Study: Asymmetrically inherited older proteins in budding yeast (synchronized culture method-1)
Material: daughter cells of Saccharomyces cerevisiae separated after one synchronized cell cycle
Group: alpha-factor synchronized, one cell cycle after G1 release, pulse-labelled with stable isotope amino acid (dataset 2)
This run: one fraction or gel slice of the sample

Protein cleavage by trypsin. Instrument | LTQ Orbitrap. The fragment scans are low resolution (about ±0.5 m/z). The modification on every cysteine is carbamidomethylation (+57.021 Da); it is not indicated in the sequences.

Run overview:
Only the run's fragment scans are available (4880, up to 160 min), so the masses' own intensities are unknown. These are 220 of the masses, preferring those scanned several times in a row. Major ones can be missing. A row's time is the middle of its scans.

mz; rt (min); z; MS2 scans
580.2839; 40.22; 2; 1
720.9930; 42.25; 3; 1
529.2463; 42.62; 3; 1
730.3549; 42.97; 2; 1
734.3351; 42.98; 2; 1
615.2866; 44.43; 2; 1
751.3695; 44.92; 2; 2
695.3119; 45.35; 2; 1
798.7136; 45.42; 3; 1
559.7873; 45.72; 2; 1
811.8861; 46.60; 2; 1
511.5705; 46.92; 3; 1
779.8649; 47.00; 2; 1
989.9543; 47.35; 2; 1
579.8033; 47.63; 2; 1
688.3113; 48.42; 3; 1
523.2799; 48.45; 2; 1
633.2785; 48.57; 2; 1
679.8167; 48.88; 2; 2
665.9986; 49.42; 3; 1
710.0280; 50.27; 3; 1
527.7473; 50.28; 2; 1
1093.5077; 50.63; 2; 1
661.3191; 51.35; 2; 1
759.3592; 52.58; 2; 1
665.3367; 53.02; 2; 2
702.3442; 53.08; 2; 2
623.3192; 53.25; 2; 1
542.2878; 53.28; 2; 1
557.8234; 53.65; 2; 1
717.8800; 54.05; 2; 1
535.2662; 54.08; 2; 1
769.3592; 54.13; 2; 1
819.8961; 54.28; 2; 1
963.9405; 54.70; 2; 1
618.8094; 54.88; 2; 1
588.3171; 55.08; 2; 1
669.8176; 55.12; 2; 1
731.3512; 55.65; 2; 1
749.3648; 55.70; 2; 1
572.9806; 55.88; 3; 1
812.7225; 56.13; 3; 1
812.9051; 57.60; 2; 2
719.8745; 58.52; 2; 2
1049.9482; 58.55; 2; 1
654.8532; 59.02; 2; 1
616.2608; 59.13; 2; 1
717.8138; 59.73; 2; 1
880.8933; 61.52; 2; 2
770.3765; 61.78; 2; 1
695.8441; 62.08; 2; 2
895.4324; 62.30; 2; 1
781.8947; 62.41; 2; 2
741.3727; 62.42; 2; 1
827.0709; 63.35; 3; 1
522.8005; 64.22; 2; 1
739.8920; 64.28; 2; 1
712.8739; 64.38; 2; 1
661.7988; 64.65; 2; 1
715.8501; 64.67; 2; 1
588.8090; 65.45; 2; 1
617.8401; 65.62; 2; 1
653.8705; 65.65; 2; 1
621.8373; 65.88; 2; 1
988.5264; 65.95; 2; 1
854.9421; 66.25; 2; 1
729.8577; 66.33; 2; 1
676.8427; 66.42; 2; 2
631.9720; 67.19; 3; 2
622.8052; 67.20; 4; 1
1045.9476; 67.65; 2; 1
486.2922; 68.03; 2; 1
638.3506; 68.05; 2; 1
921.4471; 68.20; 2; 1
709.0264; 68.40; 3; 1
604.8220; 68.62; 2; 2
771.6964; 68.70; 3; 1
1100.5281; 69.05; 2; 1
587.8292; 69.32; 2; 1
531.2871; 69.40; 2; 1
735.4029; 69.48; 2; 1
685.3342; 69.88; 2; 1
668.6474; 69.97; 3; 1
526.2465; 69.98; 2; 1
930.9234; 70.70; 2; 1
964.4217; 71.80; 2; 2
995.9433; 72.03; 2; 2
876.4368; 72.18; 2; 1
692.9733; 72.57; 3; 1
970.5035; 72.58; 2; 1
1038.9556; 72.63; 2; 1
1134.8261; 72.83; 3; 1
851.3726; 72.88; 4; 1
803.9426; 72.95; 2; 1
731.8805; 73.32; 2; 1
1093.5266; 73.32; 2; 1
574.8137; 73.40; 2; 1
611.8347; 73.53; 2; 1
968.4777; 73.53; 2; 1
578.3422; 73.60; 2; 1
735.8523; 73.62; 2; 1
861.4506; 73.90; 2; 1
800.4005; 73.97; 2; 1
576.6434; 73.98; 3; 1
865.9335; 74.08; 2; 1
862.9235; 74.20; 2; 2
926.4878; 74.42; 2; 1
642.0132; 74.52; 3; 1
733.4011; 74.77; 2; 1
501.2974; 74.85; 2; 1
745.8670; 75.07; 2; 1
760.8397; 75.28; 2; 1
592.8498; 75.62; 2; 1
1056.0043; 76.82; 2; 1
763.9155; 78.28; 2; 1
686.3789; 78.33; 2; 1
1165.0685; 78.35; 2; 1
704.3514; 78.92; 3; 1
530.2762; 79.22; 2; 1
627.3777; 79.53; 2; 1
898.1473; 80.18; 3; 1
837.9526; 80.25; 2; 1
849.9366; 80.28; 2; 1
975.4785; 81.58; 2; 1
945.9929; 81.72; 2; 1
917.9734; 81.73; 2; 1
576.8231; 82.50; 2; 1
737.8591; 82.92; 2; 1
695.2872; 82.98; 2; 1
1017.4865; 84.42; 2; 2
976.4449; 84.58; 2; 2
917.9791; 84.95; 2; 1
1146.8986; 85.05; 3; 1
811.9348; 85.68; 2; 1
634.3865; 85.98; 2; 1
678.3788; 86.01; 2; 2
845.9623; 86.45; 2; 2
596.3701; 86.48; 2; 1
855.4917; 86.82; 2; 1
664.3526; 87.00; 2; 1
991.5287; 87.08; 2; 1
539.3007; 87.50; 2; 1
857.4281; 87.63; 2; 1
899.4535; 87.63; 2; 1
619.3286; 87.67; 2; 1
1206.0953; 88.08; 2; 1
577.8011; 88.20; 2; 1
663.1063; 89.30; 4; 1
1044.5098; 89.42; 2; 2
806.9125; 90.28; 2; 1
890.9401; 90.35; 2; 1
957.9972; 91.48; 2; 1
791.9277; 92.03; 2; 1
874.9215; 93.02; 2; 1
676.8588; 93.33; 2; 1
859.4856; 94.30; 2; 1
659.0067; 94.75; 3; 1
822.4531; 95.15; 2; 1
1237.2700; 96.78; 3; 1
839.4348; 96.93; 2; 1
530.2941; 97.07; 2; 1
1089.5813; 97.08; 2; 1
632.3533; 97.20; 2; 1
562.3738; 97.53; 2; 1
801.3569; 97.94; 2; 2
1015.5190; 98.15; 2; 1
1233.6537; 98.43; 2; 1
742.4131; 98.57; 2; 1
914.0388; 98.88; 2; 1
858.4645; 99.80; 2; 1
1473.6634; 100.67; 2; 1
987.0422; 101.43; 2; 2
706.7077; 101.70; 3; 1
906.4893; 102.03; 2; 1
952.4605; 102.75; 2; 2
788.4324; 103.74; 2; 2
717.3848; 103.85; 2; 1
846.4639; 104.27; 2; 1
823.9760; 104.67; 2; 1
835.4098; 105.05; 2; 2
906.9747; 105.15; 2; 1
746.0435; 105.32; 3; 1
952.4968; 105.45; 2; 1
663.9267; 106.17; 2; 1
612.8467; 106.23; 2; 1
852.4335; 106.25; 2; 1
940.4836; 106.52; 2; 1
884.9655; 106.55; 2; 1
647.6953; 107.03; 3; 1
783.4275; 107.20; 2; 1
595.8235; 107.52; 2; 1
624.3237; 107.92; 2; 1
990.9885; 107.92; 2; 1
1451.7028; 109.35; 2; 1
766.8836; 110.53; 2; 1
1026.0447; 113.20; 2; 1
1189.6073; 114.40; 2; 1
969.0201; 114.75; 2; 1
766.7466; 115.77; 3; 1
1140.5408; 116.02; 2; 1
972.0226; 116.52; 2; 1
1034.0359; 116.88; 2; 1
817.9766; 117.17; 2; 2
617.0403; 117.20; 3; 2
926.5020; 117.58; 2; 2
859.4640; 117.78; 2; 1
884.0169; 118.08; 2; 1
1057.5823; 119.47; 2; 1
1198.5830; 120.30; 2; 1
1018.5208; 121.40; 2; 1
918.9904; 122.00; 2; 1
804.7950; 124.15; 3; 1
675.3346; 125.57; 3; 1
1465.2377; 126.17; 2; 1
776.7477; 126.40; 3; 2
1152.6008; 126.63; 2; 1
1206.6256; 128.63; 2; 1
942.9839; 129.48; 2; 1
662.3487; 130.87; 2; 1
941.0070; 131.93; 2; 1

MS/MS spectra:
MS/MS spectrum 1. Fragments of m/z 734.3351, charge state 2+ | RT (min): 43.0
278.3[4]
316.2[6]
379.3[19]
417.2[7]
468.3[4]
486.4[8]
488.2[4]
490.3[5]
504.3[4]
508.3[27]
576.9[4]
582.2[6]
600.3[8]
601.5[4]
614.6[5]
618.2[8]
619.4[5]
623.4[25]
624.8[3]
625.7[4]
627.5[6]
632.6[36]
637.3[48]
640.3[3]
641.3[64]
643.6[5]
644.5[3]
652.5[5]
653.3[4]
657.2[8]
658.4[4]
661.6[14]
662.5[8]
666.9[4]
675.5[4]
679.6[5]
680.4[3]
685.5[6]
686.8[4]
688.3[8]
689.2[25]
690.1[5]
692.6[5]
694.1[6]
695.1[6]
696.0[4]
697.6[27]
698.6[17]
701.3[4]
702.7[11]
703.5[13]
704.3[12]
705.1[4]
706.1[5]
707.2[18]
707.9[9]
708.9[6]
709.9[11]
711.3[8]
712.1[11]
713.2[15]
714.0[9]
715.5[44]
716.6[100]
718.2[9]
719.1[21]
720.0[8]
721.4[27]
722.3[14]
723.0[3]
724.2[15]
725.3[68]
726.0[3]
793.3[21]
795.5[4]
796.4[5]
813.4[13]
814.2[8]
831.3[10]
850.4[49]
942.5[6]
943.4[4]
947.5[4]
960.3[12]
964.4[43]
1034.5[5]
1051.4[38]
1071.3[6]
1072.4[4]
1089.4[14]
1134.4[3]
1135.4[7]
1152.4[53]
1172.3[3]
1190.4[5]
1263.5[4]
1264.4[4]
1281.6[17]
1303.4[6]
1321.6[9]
Ranked matches:
1. SVETSNGGVEETMK 99%
Peak identities:
| m/z | ion |
|---|---|
| 278.3 | y2 |
| 379.3 | y3 |
| 508.3 | y4 |
| 637.3 | y5 |
| 793.3 | y7 |
| 850.4 | y8 |
| 964.4 | y9 |
| 1051.4 | y10 |
| 1152.4 | y11 |
| 576.9 | y11(2+) |
| 1281.6 | y12 |
| 641.3 | y12(2+) |
| 316.2 | b3 |
| 417.2 | b4 |
| 504.3 | b5 |
| 618.2 | b6 |
| 831.3 | b9 |
| 960.3 | b10 |
| 1089.4 | b11 |
| 1321.6 | b13 |
| 490.3 | y4-H2O |
| 947.5 | y9-NH3 |
| 1034.5 | y10-NH3 |
| 1134.4 | y11-H2O |
| 486.4 | b5-H2O |
| 600.3 | b6-H2O |
| 813.4 | b9-H2O |
| 942.5 | b10-H2O |
| 725.3 | p-H2O(2+) |
| 601.5 | b6-H2O isotope |
| 814.2 | b9-H2O isotope |

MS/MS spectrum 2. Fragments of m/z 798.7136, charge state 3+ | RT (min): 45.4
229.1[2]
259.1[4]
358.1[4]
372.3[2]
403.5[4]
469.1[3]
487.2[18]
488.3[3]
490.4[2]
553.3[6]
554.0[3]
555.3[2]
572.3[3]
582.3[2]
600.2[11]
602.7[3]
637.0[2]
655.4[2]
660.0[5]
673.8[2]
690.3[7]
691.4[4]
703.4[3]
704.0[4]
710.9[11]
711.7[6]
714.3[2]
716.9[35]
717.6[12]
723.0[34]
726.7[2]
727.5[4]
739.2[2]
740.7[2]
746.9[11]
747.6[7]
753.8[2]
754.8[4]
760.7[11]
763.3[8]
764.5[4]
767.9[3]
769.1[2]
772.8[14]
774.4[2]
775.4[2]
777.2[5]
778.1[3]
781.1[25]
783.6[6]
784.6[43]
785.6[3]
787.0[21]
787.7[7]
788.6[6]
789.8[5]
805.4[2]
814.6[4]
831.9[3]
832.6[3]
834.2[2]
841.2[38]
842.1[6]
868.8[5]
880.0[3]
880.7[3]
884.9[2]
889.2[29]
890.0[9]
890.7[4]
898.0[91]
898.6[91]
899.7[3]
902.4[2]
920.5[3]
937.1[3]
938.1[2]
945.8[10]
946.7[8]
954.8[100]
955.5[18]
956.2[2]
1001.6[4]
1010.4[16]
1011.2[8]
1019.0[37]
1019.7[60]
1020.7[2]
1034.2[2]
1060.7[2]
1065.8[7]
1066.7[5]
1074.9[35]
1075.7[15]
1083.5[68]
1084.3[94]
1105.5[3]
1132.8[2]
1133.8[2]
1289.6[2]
Ranked matches:
1. DIEEINSTSSNVGKDDAENTKK 99%
Peak identities:
| m/z | ion |
|---|---|
| 490.4 | y4 |
| 690.3 | y6 |
| 805.4 | y7 |
| 920.5 | y8 |
| 1105.5 | y10 |
| 660.0 | y12(2+) |
| 703.4 | y13(2+) |
| 746.9 | y14(2+) |
| 841.2 | y16(2+) |
| 898.0 | y17(2+) |
| 954.8 | y18(2+) |
| 1019.0 | y19(2+) |
| 1083.5 | y20(2+) |
| 723.0 | y20(3+) |
| 760.7 | y21(3+) |
| 229.1 | b2 |
| 358.1 | b3 |
| 487.2 | b4 |
| 600.2 | b5 |
| 714.3 | b6 |
| 1289.6 | b12 |
| 582.3 | b5-H2O |
| 889.2 | y17-H2O(2+) or y17-NH3(2+) |
| 945.8 | y18-H2O(2+) or y18-NH3(2+) |
| 488.3 | b4 isotope |
| 691.4 | y6 isotope |

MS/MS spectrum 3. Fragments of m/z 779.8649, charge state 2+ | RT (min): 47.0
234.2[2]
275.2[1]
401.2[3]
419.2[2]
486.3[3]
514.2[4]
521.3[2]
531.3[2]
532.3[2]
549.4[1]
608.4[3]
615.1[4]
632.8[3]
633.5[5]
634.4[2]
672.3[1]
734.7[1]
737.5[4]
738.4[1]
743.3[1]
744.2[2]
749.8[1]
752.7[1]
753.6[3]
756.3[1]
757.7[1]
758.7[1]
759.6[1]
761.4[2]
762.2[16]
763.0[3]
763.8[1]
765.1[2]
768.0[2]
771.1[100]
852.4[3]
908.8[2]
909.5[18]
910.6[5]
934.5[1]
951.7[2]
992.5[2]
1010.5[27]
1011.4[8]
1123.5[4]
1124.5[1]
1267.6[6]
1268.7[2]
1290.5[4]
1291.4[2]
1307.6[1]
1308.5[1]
Ranked matches:
1. QYGSITGDESSTVSK 99%
Peak identities:
| m/z | ion |
|---|---|
| 608.4 | y6 |
| 737.5 | y7 |
| 852.4 | y8 |
| 909.5 | y9 |
| 1010.5 | y10 |
| 1123.5 | y11 |
| 1267.6 | y13 |
| 633.5 | b6-NH3 |
| 771.1 | p-H2O(2+) |
| 738.4 | y7 isotope |
| 910.6 | y9 isotope |
| 1011.4 | y10 isotope |
| 1124.5 | y11 isotope |
| 1268.7 | y13 isotope |

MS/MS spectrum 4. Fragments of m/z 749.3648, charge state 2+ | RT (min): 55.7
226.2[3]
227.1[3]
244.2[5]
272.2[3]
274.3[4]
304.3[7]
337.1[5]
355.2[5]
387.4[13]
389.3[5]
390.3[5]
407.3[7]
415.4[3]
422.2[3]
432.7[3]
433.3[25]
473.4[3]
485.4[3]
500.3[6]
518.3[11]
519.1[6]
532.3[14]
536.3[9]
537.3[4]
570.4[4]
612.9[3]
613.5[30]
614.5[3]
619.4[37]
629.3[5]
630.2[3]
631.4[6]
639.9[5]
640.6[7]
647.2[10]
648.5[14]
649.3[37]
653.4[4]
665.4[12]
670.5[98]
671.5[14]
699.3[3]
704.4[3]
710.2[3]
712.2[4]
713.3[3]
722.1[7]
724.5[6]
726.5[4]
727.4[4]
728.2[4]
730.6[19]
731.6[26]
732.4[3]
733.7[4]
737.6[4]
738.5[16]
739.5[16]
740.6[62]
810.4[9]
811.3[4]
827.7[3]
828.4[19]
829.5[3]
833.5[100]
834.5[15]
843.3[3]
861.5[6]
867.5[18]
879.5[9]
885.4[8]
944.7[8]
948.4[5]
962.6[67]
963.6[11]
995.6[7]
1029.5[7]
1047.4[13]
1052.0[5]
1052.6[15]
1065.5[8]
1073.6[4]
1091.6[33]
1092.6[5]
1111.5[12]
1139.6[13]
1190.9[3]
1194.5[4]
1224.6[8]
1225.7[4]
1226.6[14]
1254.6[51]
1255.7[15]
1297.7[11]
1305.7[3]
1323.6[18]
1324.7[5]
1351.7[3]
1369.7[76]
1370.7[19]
Ranked matches:
1. KDYEEYGPEIVR 99%
Peak identities:
| m/z | ion |
|---|---|
| 274.3 | y2 |
| 387.4 | y3 |
| 613.5 | y5 |
| 670.5 | y6 |
| 833.5 | y7 |
| 962.6 | y8 |
| 1091.6 | y9 |
| 1254.6 | y10 |
| 1369.7 | y11 |
| 244.2 | b2 |
| 407.3 | b3 |
| 536.3 | b4 |
| 665.4 | b5 |
| 828.4 | b6 |
| 885.4 | b7 |
| 1111.5 | b9 |
| 1224.6 | b10 |
| 1323.6 | b11 |
| 653.4 | y6-NH3 |
| 1073.6 | y9-H2O |
| 1351.7 | y11-H2O |
| 226.2 | b2-H2O |
| 389.3 | b3-H2O |
| 518.3 | b4-H2O |
| 647.2 | b5-H2O |
| 810.4 | b6-H2O |
| 1305.7 | b11-H2O |
| 740.6 | p-H2O(2+) |
| 537.3 | b4 isotope |
| 614.5 | y5 isotope |
| 671.5 | y6 isotope |
| 829.5 | b6 isotope |
| 834.5 | y7 isotope |
| 963.6 | y8 isotope |
| 1092.6 | y9 isotope |
| 1225.7 | b10 isotope |
| 1255.7 | y10 isotope |
| 1324.7 | b11 isotope |
| 1370.7 | y11 isotope |

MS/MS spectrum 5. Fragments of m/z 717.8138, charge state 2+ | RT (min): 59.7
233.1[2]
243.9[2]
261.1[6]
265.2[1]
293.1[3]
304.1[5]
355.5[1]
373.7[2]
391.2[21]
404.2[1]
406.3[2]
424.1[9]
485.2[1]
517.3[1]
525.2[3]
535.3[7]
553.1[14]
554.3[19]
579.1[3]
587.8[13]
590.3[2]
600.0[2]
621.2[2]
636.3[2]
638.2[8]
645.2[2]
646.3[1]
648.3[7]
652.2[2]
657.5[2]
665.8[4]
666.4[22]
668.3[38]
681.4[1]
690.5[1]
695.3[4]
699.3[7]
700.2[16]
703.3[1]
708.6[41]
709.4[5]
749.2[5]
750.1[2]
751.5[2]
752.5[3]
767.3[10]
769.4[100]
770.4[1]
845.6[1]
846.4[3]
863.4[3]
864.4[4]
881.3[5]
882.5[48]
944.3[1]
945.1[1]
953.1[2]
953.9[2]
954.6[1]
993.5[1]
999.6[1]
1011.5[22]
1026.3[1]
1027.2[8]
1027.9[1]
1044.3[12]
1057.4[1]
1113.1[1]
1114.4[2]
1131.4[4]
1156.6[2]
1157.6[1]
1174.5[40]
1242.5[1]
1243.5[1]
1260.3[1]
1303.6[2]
Ranked matches:
1. MEYEITNYSER 99%
Peak identities:
| m/z | ion |
|---|---|
| 304.1 | y2 |
| 391.2 | y3 |
| 554.3 | y4 |
| 668.3 | y5 |
| 769.4 | y6 |
| 882.5 | y7 |
| 1011.5 | y8 |
| 1174.5 | y9 |
| 587.8 | y9(2+) |
| 1303.6 | y10 |
| 261.1 | b2 |
| 424.1 | b3 |
| 553.1 | b4 |
| 666.4 | b5 |
| 767.3 | b6 |
| 881.3 | b7 |
| 1044.3 | b8 |
| 1131.4 | b9 |
| 1156.6 | y9-H2O |
| 535.3 | b4-H2O |
| 648.3 | b5-H2O |
| 749.2 | b6-H2O |
| 863.4 | b7-H2O |
| 525.2 | a4 |
| 638.2 | a5 |
| 708.6 | p-H2O(2+) |
| 750.1 | b6-H2O isotope |
| 770.4 | y6 isotope |

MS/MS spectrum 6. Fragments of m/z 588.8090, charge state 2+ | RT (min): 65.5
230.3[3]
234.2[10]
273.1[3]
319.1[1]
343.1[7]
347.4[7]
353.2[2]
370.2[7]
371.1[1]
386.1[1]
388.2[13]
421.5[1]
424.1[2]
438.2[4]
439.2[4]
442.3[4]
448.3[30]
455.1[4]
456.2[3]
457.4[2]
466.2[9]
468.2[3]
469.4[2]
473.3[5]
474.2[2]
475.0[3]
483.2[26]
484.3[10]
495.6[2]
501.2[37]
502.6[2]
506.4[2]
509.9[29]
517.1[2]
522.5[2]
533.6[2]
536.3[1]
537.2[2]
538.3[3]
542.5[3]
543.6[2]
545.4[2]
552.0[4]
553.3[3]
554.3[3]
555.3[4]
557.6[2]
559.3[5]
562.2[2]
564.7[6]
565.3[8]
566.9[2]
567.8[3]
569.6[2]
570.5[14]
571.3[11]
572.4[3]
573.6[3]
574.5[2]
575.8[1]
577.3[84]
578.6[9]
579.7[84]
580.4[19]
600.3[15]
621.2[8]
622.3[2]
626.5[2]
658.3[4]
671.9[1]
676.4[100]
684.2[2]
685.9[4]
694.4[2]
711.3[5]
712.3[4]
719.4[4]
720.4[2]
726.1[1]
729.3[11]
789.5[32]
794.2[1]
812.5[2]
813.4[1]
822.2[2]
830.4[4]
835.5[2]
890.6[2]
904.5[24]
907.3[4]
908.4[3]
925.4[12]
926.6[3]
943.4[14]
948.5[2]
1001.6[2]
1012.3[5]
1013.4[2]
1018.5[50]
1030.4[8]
Ranked matches:
1. SANDLVETLSK 99%
Peak identities:
| m/z | ion |
|---|---|
| 234.2 | y2 |
| 448.3 | y4 |
| 577.3 | y5 |
| 676.4 | y6 |
| 789.5 | y7 |
| 904.5 | y8 |
| 1018.5 | y9 |
| 509.9 | y9(2+) |
| 273.1 | b3 |
| 388.2 | b4 |
| 501.2 | b5 |
| 600.3 | b6 |
| 729.3 | b7 |
| 830.4 | b8 |
| 943.4 | b9 |
| 1030.4 | b10 |
| 559.3 | y5-H2O |
| 658.3 | y6-H2O |
| 1001.6 | y9-NH3 |
| 370.2 | b4-H2O |
| 483.2 | b5-H2O |
| 711.3 | b7-H2O |
| 925.4 | b9-H2O |
| 579.7 | p-H2O(2+) |
| 484.3 | b5-H2O isotope |
| 926.6 | b9-H2O isotope |

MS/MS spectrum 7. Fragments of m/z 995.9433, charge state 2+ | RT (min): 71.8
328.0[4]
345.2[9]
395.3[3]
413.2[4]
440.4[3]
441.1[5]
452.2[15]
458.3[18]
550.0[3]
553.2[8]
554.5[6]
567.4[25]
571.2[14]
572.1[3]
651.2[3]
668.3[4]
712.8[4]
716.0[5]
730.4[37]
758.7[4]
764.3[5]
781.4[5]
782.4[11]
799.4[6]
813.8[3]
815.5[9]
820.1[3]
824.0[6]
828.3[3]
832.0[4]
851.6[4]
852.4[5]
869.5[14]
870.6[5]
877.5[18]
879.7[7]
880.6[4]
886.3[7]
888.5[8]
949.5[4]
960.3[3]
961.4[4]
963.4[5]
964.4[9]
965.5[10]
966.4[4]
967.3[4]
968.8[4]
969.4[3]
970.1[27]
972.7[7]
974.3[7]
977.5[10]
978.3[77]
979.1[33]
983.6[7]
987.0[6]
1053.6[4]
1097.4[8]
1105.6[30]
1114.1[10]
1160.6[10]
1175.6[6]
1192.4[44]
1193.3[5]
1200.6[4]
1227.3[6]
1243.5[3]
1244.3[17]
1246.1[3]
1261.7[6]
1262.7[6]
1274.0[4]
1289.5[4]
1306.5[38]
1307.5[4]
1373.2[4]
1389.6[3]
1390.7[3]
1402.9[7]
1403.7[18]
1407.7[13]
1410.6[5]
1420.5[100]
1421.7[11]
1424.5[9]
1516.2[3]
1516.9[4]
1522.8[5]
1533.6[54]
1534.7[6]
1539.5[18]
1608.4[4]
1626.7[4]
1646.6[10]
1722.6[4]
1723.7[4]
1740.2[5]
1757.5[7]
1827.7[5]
Ranked matches:
1. TNEIINNSNNFYDSMSK 99%
Peak identities:
| m/z | ion |
|---|---|
| 452.2 | y4 |
| 567.4 | y5 |
| 730.4 | y6 |
| 877.5 | y7 |
| 1105.6 | y9 |
| 1192.4 | y10 |
| 1306.5 | y11 |
| 1420.5 | y12 |
| 1533.6 | y13 |
| 1646.6 | y14 |
| 824.0 | y14(2+) |
| 888.5 | y15(2+) |
| 345.2 | b3 |
| 458.3 | b4 |
| 571.2 | b5 |
| 799.4 | b7 |
| 1261.7 | b11 |
| 1424.5 | b12 |
| 1539.5 | b13 |
| 1626.7 | b14 |
| 974.3 | y8-NH3 |
| 1289.5 | y11-NH3 |
| 1403.7 | y12-NH3 |
| 328.0 | b3-NH3 |
| 441.1 | b4-NH3 |
| 554.5 | b5-NH3 |
| 668.3 | b6-NH3 |
| 781.4 | b7-H2O |
| 782.4 | b7-NH3 |
| 869.5 | b8-NH3 |
| 1243.5 | b11-H2O |
| 1407.7 | b12-NH3 |
| 1522.8 | b13-NH3 |
| 1827.7 | b16-NH3 |
| 553.2 | b5-H2O or y9(2+) |
| 987.0 | p-H2O(2+) |
| 572.1 | b5 isotope |
| 870.6 | b8-NH3 isotope |
| 1193.3 | y10 isotope |
| 1307.5 | y11 isotope |
| 1534.7 | y13 isotope |

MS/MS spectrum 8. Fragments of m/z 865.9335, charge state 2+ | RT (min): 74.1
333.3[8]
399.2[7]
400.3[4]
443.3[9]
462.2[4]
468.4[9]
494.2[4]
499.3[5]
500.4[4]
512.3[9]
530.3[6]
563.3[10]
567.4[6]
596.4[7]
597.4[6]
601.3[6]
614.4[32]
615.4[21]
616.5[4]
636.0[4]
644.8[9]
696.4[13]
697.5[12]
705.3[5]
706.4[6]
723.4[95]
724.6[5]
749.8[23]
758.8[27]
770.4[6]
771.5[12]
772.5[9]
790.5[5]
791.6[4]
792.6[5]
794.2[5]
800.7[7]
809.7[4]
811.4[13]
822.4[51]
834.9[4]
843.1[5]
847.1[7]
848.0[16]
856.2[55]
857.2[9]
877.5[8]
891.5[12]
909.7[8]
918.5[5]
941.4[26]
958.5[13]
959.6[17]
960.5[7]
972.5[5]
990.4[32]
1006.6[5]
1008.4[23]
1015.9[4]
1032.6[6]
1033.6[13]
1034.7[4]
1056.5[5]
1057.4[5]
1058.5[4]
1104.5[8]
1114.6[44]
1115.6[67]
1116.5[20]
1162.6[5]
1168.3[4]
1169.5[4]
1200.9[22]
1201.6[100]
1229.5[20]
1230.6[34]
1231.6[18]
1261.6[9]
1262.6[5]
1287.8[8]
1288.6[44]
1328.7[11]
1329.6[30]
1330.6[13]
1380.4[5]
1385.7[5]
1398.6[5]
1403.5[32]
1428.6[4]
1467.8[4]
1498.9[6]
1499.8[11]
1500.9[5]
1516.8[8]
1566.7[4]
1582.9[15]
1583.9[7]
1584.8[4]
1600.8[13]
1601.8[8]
Ranked matches:
1. ITIDSPYLVCTEGEK[Label:13C(6)] 99%
Peak identities:
| m/z | ion |
|---|---|
| 468.4 | y4 |
| 941.4 | y8 |
| 1104.5 | y9 |
| 1201.6 | y10 |
| 601.3 | y10(2+) |
| 1288.6 | y11 |
| 644.8 | y11(2+) |
| 1403.5 | y12 |
| 1516.8 | y13 |
| 758.8 | y13(2+) |
| 443.3 | b4 |
| 530.3 | b5 |
| 790.5 | b7 |
| 1162.6 | b10 |
| 811.4 | y7-NH3 |
| 1385.7 | y12-H2O |
| 1499.8 | y13-NH3 |
| 1600.8 | y14-NH3 |
| 512.3 | b5-H2O |
| 1500.9 | y13-NH3 isotope |
| 1601.8 | y14-NH3 isotope |

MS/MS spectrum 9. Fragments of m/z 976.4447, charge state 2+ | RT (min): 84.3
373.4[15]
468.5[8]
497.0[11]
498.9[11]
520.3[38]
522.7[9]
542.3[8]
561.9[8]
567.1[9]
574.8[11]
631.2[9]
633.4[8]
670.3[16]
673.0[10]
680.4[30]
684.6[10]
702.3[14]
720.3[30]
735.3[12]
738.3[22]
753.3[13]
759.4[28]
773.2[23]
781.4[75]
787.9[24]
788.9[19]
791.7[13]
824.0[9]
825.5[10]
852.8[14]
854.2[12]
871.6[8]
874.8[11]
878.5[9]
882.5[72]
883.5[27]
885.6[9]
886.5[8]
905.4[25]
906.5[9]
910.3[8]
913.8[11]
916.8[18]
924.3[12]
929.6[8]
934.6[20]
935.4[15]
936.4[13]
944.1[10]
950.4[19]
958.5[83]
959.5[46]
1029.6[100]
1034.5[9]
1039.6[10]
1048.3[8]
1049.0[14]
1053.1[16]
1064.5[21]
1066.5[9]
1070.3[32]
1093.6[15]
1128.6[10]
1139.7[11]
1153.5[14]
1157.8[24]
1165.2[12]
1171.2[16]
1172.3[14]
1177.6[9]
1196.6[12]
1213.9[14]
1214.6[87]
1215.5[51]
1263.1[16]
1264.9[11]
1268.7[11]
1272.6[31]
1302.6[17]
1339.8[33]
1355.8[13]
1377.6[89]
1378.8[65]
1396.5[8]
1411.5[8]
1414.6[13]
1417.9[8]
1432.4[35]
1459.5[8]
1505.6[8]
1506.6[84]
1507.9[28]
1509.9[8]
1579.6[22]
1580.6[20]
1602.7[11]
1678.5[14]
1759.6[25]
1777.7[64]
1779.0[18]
Ranked matches:
1. TDASAEYGQFTTCFVVR 99%
Peak identities:
| m/z | ion |
|---|---|
| 373.4 | y3 |
| 520.3 | y4 |
| 680.4 | y5 |
| 781.4 | y6 |
| 882.5 | y7 |
| 1029.6 | y8 |
| 1214.6 | y10 |
| 1377.6 | y11 |
| 1506.6 | y12 |
| 738.3 | b7 |
| 1070.3 | b10 |
| 1272.6 | b12 |
| 1432.4 | b13 |
| 1579.6 | b14 |
| 1678.5 | b15 |
| 1777.7 | b16 |
| 1196.6 | y10-H2O |
| 720.3 | b7-H2O |
| 905.4 | b9-H2O |
| 1153.5 | b11-H2O |
| 1414.6 | b13-H2O |
| 883.5 | y7 isotope |
| 906.5 | b9-H2O isotope |
| 1215.5 | y10 isotope |
| 1378.8 | y11 isotope |
| 1580.6 | b14 isotope |

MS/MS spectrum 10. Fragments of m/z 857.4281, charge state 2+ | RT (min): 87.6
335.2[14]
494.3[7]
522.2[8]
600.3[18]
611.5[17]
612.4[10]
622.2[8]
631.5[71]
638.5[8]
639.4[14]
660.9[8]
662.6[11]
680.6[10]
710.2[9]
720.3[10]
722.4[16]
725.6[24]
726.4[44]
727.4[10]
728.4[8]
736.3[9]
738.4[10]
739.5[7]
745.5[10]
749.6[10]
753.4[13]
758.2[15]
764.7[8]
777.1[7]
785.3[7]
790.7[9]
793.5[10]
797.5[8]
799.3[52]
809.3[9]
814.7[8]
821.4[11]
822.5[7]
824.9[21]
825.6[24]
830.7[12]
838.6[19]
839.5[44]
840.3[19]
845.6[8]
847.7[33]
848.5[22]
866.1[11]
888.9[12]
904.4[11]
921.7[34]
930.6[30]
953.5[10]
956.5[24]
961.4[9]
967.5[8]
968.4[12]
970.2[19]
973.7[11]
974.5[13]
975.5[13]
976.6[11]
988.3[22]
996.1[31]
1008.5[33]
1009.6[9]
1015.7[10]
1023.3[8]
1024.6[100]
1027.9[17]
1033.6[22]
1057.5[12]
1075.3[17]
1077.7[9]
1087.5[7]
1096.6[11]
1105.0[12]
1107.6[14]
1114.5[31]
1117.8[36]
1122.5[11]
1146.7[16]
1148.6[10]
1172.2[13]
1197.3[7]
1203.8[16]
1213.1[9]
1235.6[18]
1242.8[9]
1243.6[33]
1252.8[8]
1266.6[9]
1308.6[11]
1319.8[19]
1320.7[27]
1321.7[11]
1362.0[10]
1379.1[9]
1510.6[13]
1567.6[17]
Ranked matches:
1. IEDIEGTMVSNLAGMK[Label:13C(6)] 99%
Peak identities:
| m/z | ion |
|---|---|
| 639.4 | y6 |
| 726.4 | y7 |
| 956.5 | y9 |
| 1114.5 | y11 |
| 1243.6 | y12 |
| 600.3 | b5 |
| 1096.6 | y11-H2O |
| 1057.5 | y10 or b10-H2O |
| 727.4 | y7 isotope |

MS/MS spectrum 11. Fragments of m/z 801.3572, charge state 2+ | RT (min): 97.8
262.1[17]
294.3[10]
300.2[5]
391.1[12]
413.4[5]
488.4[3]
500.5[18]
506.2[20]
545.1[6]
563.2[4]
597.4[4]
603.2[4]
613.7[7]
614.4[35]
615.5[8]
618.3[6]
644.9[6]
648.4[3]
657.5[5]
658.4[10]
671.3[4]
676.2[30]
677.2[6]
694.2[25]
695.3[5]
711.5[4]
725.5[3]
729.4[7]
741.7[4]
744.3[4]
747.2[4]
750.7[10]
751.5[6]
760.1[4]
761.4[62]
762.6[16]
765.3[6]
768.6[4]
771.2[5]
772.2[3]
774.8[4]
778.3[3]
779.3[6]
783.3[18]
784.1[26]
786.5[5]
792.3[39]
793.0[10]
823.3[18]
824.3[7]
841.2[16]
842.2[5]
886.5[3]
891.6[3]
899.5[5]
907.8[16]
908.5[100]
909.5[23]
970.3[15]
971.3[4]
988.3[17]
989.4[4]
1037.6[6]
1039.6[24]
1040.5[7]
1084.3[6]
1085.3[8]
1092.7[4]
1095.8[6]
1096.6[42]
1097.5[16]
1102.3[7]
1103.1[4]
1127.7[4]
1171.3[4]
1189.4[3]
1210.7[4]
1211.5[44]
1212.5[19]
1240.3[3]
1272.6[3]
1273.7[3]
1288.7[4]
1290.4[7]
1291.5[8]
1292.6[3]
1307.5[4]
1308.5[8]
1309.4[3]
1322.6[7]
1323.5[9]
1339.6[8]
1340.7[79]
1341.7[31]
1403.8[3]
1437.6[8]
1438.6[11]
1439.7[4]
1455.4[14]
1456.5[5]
Ranked matches:
1. TCEDGMFFNSLFK[Label:13C(6)] 99%
Peak identities:
| m/z | ion |
|---|---|
| 300.2 | y2 |
| 413.4 | y3 |
| 500.5 | y4 |
| 614.4 | y5 |
| 761.4 | y6 |
| 908.5 | y7 |
| 1039.6 | y8 |
| 1096.6 | y9 |
| 1211.5 | y10 |
| 1340.7 | y11 |
| 750.7 | y12(2+) |
| 262.1 | b2 |
| 391.1 | b3 |
| 506.2 | b4 |
| 563.2 | b5 |
| 694.2 | b6 |
| 841.2 | b7 |
| 988.3 | b8 |
| 1102.3 | b9 |
| 1189.4 | b10 |
| 891.6 | y7-NH3 |
| 1322.6 | y11-H2O |
| 1323.5 | y11-NH3 |
| 545.1 | b5-H2O |
| 676.2 | b6-H2O |
| 823.3 | b7-H2O |
| 970.3 | b8-H2O |
| 1085.3 | b9-NH3 |
| 792.3 | p-H2O(2+) |
| 615.5 | y5 isotope |
| 677.2 | b6-H2O isotope |
| 695.3 | b6 isotope |
| 762.6 | y6 isotope |
| 824.3 | b7-H2O isotope |
| 842.2 | b7 isotope |
| 909.5 | y7 isotope |
| 971.3 | b8-H2O isotope |
| 989.4 | b8 isotope |
| 1040.5 | y8 isotope |
| 1097.5 | y9 isotope |
| 1103.1 | b9 isotope |
| 1212.5 | y10 isotope |
| 1341.7 | y11 isotope |

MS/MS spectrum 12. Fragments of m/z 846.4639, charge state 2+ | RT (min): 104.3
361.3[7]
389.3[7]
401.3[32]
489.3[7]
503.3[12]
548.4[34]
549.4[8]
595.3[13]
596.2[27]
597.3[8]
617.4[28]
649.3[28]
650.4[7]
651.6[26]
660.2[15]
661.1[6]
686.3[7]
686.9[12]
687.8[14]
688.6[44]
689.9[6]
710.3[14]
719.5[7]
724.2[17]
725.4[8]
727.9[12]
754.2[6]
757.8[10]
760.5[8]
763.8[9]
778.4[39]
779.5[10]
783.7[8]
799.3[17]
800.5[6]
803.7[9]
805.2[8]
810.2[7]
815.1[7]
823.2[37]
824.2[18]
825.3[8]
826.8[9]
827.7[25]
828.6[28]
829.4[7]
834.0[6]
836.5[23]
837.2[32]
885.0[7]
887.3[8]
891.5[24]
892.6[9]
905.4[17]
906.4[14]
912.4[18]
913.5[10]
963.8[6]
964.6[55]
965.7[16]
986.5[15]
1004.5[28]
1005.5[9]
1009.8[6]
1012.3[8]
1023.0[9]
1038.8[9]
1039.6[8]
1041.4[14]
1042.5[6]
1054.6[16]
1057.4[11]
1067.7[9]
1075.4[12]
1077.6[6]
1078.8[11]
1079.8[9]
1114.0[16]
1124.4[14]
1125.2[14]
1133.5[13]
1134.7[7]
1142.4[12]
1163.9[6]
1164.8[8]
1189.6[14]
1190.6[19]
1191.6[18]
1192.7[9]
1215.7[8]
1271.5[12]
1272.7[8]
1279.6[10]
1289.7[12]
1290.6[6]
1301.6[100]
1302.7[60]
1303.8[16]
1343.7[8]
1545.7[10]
Ranked matches:
1. VSIIDSILYANDQLK 99%
Peak identities:
| m/z | ion |
|---|---|
| 503.3 | y4 |
| 617.4 | y5 |
| 688.6 | y6 |
| 964.6 | y8 |
| 1077.6 | y9 |
| 1164.8 | y10 |
| 1279.6 | y11 |
| 1004.5 | b9 |
| 1189.6 | b11 |
| 1545.7 | b14 |
| 986.5 | b9-H2O |
| 837.2 | p-H2O(2+) |
| 965.7 | y8 isotope |
| 1005.5 | b9 isotope |

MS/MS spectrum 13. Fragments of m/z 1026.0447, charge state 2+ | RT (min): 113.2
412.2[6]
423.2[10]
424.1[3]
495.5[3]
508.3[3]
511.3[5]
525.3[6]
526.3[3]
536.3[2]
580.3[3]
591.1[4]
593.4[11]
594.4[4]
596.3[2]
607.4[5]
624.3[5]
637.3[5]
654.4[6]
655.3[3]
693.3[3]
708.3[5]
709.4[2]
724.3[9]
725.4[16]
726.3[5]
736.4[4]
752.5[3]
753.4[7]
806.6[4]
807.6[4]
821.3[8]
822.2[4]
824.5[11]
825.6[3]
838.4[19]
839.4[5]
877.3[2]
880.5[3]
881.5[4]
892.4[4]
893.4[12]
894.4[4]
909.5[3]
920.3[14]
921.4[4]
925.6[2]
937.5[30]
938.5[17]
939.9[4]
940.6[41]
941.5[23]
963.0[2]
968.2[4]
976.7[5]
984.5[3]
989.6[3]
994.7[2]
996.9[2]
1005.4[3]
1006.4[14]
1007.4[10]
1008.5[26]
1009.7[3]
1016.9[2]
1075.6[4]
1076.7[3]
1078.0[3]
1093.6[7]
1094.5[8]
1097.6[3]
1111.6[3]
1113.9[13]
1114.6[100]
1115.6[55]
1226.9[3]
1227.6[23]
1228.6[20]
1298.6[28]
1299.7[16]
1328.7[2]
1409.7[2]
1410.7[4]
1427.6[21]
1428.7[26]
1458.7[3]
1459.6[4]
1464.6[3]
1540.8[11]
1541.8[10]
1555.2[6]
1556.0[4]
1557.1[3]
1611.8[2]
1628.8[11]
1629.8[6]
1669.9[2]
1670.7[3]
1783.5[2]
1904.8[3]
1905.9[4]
Ranked matches:
1. VPANEIEAISSPLMGIFEK[Label:13C(6)] 99%
Peak identities:
| m/z | ion |
|---|---|
| 940.6 | y8 |
| 1114.6 | y10 |
| 1227.6 | y11 |
| 1298.6 | y12 |
| 1427.6 | y13 |
| 1540.8 | y14 |
| 1669.9 | y15 |
| 511.3 | b5 |
| 624.3 | b6 |
| 753.4 | b7 |
| 824.5 | b8 |
| 937.5 | b9 |
| 1111.6 | b11 |
| 412.2 | y3-NH3 |
| 525.3 | y4-NH3 |
| 1097.6 | y10-NH3 |
| 1409.7 | y13-H2O |
| 1410.7 | y13-NH3 |
| 736.4 | b7-NH3 |
| 1006.4 | b10-H2O |
| 1093.6 | b11-H2O |
| 1094.5 | b11-NH3 |
| 596.3 | a6 |
| 725.4 | a7 |
| 1016.9 | p-H2O(2+) |
| 825.6 | b8 isotope |
| 938.5 | b9 isotope |
| 941.5 | y8 isotope |
| 1115.6 | y10 isotope |
| 1228.6 | y11 isotope |
| 1299.7 | y12 isotope |
| 1541.8 | y14 isotope |

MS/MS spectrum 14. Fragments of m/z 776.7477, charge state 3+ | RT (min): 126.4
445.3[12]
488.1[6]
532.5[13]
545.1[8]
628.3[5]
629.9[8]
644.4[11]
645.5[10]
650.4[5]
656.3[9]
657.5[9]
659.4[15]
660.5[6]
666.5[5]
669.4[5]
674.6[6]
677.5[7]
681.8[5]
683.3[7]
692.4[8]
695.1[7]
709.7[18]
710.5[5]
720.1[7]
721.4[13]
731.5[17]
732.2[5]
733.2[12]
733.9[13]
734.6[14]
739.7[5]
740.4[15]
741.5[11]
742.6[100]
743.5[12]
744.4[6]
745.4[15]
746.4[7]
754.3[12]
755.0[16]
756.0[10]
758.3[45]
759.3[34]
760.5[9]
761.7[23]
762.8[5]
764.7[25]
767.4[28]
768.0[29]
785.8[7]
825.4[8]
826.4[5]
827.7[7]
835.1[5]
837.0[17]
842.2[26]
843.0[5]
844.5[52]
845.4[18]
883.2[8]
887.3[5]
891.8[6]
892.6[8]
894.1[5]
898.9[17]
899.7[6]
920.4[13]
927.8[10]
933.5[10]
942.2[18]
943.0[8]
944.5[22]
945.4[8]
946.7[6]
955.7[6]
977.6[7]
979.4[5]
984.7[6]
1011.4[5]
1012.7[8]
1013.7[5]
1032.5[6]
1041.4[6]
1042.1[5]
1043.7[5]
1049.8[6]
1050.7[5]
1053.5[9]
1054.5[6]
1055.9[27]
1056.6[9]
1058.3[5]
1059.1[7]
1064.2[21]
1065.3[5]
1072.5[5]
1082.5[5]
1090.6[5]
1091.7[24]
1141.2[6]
Ranked matches:
1. IVDLTNPNADIMCILLSNLAK 90%
Peak identities:
| m/z | ion |
|---|---|
| 445.3 | y4 |
| 532.5 | y5 |
| 758.3 | y7 |
| 731.5 | y13(2+) |
| 837.0 | y15(2+) |
| 944.5 | y17(2+) |
| 656.3 | b6 |
| 1053.5 | b10 |
| 898.9 | b16(2+) |
| 1091.7 | b20(2+) |
| 920.4 | b9-H2O |
| 1054.5 | b10 isotope |

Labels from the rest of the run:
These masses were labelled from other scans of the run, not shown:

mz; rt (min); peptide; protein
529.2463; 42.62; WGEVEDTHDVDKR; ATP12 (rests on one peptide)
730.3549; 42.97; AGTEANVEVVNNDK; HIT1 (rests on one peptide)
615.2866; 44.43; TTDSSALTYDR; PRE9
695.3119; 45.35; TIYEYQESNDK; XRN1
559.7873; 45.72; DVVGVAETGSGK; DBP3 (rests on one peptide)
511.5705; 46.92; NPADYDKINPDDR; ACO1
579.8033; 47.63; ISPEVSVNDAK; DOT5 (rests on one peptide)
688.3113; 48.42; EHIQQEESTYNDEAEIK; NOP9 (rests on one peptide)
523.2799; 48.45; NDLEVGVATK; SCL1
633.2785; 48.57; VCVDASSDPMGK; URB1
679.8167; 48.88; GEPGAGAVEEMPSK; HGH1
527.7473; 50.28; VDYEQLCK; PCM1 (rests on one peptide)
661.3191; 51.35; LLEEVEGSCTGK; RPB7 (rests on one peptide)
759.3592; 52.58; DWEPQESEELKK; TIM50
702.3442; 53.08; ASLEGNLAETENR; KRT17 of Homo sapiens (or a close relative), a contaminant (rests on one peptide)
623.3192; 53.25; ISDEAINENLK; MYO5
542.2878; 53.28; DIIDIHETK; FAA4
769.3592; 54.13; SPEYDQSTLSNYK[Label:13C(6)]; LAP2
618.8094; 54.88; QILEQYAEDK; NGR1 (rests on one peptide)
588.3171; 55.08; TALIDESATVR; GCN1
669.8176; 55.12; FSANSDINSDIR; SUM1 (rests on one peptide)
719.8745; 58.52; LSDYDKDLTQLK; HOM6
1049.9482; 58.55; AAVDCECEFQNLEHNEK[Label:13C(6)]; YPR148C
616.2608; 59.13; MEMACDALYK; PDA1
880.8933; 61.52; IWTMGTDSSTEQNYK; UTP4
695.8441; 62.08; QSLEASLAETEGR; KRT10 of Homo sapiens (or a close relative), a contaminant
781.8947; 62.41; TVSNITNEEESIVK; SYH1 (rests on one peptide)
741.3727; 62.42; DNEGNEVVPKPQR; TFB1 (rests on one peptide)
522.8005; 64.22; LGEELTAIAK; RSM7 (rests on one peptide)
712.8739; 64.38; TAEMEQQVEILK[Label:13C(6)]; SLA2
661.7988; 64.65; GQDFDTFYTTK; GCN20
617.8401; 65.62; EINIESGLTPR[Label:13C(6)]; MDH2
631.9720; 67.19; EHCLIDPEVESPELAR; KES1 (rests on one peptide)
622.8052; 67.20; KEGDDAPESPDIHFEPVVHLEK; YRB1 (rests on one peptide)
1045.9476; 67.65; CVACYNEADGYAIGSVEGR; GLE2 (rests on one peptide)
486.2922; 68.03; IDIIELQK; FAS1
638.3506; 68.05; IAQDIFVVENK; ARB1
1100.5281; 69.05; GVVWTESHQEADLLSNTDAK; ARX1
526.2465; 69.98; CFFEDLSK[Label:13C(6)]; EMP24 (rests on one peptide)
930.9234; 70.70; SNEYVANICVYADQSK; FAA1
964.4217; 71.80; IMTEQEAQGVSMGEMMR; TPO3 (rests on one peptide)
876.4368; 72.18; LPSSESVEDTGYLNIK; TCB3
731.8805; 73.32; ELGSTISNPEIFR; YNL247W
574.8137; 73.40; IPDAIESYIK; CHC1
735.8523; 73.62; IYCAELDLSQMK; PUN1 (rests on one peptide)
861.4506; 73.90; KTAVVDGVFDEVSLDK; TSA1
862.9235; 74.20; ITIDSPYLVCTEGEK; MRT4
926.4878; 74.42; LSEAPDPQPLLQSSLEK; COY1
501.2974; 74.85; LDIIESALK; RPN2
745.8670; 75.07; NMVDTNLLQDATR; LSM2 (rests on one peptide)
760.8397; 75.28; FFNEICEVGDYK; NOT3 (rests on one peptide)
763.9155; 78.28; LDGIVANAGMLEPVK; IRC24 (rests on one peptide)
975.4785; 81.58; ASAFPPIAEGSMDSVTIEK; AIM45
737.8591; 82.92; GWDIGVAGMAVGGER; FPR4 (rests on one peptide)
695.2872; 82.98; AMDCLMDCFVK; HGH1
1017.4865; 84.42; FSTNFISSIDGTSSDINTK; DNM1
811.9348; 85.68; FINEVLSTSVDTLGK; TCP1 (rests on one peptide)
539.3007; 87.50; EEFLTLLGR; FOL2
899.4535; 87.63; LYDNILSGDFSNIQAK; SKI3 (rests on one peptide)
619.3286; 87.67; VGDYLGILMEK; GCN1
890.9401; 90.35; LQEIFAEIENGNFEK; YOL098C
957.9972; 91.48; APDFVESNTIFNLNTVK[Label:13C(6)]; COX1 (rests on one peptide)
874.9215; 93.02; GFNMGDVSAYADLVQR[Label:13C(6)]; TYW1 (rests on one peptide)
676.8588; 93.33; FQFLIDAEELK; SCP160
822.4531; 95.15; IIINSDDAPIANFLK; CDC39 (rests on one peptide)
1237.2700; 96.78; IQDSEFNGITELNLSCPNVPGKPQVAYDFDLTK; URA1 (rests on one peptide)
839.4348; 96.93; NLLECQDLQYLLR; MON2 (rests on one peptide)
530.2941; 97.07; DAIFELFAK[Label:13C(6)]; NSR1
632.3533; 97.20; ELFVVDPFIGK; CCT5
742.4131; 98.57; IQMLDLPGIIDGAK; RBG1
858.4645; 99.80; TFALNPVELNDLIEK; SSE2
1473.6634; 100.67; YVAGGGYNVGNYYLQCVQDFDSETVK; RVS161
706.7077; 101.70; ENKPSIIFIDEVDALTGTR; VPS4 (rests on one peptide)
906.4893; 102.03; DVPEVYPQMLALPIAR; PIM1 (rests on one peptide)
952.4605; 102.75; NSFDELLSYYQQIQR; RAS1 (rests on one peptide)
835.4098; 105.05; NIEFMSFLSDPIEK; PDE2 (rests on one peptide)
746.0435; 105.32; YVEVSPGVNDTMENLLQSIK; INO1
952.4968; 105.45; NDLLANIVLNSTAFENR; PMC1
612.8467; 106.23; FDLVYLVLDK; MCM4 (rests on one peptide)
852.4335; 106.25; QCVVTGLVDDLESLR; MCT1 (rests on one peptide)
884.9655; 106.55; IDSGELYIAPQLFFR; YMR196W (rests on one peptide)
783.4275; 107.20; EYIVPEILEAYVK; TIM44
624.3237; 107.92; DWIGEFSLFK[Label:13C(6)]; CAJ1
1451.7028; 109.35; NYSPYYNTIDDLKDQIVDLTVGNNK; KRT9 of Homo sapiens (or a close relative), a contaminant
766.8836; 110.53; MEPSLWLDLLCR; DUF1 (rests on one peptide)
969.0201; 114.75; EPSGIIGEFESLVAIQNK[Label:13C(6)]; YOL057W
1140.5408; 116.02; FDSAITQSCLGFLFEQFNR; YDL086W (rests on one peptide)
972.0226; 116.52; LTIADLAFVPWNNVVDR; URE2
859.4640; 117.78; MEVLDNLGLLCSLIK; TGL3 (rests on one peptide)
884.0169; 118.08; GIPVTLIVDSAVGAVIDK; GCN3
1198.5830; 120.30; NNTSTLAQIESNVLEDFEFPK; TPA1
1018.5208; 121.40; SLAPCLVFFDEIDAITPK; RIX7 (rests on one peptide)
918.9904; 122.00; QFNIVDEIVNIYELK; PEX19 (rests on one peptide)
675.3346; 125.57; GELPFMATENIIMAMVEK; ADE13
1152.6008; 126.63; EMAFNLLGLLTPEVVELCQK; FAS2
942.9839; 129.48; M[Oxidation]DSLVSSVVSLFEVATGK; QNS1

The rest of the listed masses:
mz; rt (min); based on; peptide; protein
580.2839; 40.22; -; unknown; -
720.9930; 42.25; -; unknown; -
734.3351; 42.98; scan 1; SVETSNGGVEETMK; ARX1
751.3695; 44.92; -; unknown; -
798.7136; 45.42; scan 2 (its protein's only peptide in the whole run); DIEEINSTSSNVGKDDAENTKK; BUG1 (rests on one peptide)
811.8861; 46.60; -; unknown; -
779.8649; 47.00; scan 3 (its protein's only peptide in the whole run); QYGSITGDESSTVSK; ABD1 (rests on one peptide)
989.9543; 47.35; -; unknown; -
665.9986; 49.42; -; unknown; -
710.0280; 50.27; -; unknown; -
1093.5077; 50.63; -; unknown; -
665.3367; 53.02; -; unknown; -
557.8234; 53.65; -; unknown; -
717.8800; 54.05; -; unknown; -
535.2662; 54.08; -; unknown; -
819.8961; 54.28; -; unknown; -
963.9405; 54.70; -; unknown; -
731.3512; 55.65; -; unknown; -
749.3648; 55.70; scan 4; KDYEEYGPEIVR; ARP3
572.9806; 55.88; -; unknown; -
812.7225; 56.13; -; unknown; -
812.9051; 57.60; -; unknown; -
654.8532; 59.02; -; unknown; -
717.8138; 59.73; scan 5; MEYEITNYSER; ACC1
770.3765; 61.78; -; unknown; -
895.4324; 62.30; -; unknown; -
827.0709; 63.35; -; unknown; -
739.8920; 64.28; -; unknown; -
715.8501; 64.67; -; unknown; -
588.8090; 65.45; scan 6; SANDLVETLSK; MYO5
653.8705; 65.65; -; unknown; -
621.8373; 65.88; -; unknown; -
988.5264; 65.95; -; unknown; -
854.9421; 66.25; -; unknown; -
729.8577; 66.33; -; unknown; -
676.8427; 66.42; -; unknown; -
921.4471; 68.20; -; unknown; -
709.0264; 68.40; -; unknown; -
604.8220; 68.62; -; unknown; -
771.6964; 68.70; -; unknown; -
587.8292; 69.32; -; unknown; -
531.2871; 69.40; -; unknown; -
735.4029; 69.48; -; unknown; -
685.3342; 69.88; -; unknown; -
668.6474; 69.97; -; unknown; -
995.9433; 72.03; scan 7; TNEIINNSNNFYDSMSK; PRD1
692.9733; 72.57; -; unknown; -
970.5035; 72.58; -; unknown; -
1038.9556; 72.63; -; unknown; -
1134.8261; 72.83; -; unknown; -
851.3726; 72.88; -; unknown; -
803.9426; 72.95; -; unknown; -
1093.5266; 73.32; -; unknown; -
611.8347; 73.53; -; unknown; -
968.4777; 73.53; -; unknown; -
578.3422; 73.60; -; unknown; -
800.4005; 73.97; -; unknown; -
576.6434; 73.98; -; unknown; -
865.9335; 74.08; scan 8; ITIDSPYLVCTEGEK[Label:13C(6)]; MRT4
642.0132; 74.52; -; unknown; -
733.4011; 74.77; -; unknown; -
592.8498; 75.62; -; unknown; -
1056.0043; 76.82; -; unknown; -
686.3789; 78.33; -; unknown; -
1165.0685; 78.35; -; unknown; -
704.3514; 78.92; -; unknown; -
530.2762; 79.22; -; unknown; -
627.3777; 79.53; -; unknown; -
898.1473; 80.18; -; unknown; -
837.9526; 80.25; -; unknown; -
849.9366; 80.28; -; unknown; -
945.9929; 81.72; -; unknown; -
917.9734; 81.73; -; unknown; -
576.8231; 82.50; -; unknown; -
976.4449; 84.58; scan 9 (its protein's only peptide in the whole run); TDASAEYGQFTTCFVVR; YPL225W (rests on one peptide)
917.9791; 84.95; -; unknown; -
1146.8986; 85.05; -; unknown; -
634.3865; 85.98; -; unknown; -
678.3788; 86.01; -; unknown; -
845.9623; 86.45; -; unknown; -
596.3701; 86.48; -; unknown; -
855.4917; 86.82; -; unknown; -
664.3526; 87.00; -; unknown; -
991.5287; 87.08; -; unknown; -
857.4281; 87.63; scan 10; IEDIEGTMVSNLAGMK[Label:13C(6)]; YMR099C
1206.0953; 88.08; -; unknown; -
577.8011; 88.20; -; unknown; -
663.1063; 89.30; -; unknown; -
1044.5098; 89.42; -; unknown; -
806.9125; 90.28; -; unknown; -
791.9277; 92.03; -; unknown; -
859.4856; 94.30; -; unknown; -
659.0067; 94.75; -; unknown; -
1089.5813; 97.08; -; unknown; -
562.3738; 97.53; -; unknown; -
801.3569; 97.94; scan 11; TCEDGMFFNSLFK[Label:13C(6)]; VAC14
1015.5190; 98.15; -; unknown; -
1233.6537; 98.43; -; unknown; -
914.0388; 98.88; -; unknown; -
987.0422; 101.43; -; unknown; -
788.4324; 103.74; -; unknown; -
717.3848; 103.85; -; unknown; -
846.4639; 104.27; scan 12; VSIIDSILYANDQLK; TRM3
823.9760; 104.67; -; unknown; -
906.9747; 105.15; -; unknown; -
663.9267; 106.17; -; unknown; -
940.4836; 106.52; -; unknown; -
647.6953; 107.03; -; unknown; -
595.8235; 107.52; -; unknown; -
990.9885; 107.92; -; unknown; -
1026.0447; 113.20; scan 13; VPANEIEAISSPLMGIFEK[Label:13C(6)]; GDI1
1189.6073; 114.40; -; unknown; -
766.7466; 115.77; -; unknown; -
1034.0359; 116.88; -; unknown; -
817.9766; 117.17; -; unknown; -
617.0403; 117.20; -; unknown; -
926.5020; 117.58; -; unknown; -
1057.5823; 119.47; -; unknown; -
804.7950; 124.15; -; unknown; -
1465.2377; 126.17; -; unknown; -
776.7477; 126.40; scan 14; IVDLTNPNADIMCILLSNLAK; HGH1
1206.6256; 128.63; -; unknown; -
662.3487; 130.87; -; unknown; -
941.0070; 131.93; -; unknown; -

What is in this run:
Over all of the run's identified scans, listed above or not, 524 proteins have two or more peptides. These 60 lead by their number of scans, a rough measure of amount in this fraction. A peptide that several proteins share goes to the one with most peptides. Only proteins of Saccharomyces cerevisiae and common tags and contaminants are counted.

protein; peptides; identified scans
Enolase 2 (ENO2, P00925); 9; 73
Pyruvate decarboxylase isozyme 1 (PDC1, P06169); 7; 68
Pyruvate kinase 1 (CDC19, P00549); 8; 42
Heat shock protein SSA1 (SSA1, P10591); 10; 41
Glyceraldehyde-3-phosphate dehydrogenase 2 (TDH2, P00358); 2; 38
Elongation factor 3A (YEF3, P16521); 13; 33
Elongation factor 1-beta (EFB1, P32471); 2; 33
Fructose-bisphosphate aldolase (FBA1, P14540); 3; 31
Small ribosomal subunit protein eS19A (RPS19A, P07280) (or a close relative); 2; 20
Magnesium-activated aldehyde dehydrogenase, cytosolic (ALD6, P54115); 6; 17
Actin (ACT1, P60010); 3; 17
ATP-dependent molecular chaperone HSP82 (HSP82, P02829); 10; 15
Heat shock protein homolog SSE1 (SSE1, P32589); 8; 15
Heat shock protein 60, mitochondrial (HSP60, P19882); 6; 15
Large ribosomal subunit protein eL18B (RPL18B, P0CX50); 2; 15
Fatty acid synthase subunit alpha (FAS2, P19097); 9; 14
Phosphoglycerate kinase (PGK1, P00560); 4; 14
eIF-2-alpha kinase activator GCN1 (GCN1, P33892); 11; 13
Fatty acid synthase subunit beta (FAS1, P07149); 11; 13
ATP-dependent 6-phosphofructokinase subunit alpha (PFK1, P16861); 9; 13
Ribosome-associated molecular chaperone SSB2 (SSB2, P40150); 6; 12
Protein BMH1 (BMH1, P29311); 4; 12
Small ribosomal subunit protein uS7 (RPS5, P26783); 2; 12
Alcohol dehydrogenase 1 (ADH1, P00330); 4; 11
Threonine--tRNA ligase, cytoplasmic (THS1, P04801); 9; 10
Acetyl-CoA carboxylase (ACC1, Q00955); 8; 10
5-methyltetrahydropteroyltriglutamate--homocysteine methyltransferase (MET6, P05694); 6; 10
Enolase 1 (ENO1, P00924); 4; 10
Rab GDP-dissociation inhibitor (GDI1, P39958); 4; 10
Adenosylhomocysteinase (SAH1, P39954); 2; 10
Clathrin heavy chain (CHC1, P22137); 8; 9
Serine--tRNA ligase, cytoplasmic (SES1, P07284); 8; 9
Alanine--tRNA ligase, mitochondrial (ALA1, P40825); 7; 9
Elongation factor 2 (EFT1, P32324); 6; 9
GMP synthase [glutamine-hydrolyzing] (GUA1, P38625); 5; 9
Small ribosomal subunit protein eS1B (RPS1B, P23248); 3; 9
Cell division control protein 48 (CDC48, P25694); 3; 9
ATP-dependent RNA helicase DBP2 (DBP2, P24783); 8; 8
Valine--tRNA ligase, mitochondrial (VAS1, P07806); 7; 8
Phosphoribosylformylglycinamidine synthase (ADE6, P38972); 6; 8
Bifunctional purine biosynthesis protein ADE16 (ADE16, P54113); 5; 8
Hexokinase-2 (HXK2, P04807); 5; 8
NADP-specific glutamate dehydrogenase 1 (GDH1, P07262); 5; 8
Deoxyhypusine hydroxylase (LIA1, P47120); 4; 8
Triosephosphate isomerase (TPI1, P00942); 3; 8
MICOS complex subunit MIC60 (MIC60, P36112); 7; 7
Protein disulfide-isomerase (PDI1, P17967); 6; 7
26S proteasome regulatory subunit 6A (RPT5, P33297); 6; 7
26S proteasome regulatory subunit RPN1 (RPN1, P38764); 6; 7
V-type proton ATPase catalytic subunit A (VMA1, P17255); 6; 7
Keratin, type I cytoskeletal 10 (KRT10, P13645, Homo sapiens), a common contaminant; 6; 7
Reduced viability upon starvation protein 161 (RVS161, P25343); 5; 7
Aspartate--tRNA ligase, cytoplasmic (DPS1, P04802); 5; 7
Saccharolysin (PRD1, P25375); 5; 7
Plasma membrane ATPase 1 (PMA1, P05030) (or a close relative); 4; 7
Small ribosomal subunit protein eS6A (RPS6A, P0CX37); 4; 7
Glutamine-dependent NAD(+) synthetase (QNS1, P38795); 4; 7
Keratin, type I cytoskeletal 9 (KRT9, P35527, Homo sapiens), a common contaminant; 4; 7
ATP-dependent RNA helicase DED1 (DED1, P06634); 3; 7
Glucose-6-phosphate isomerase (PGI1, P12709); 3; 7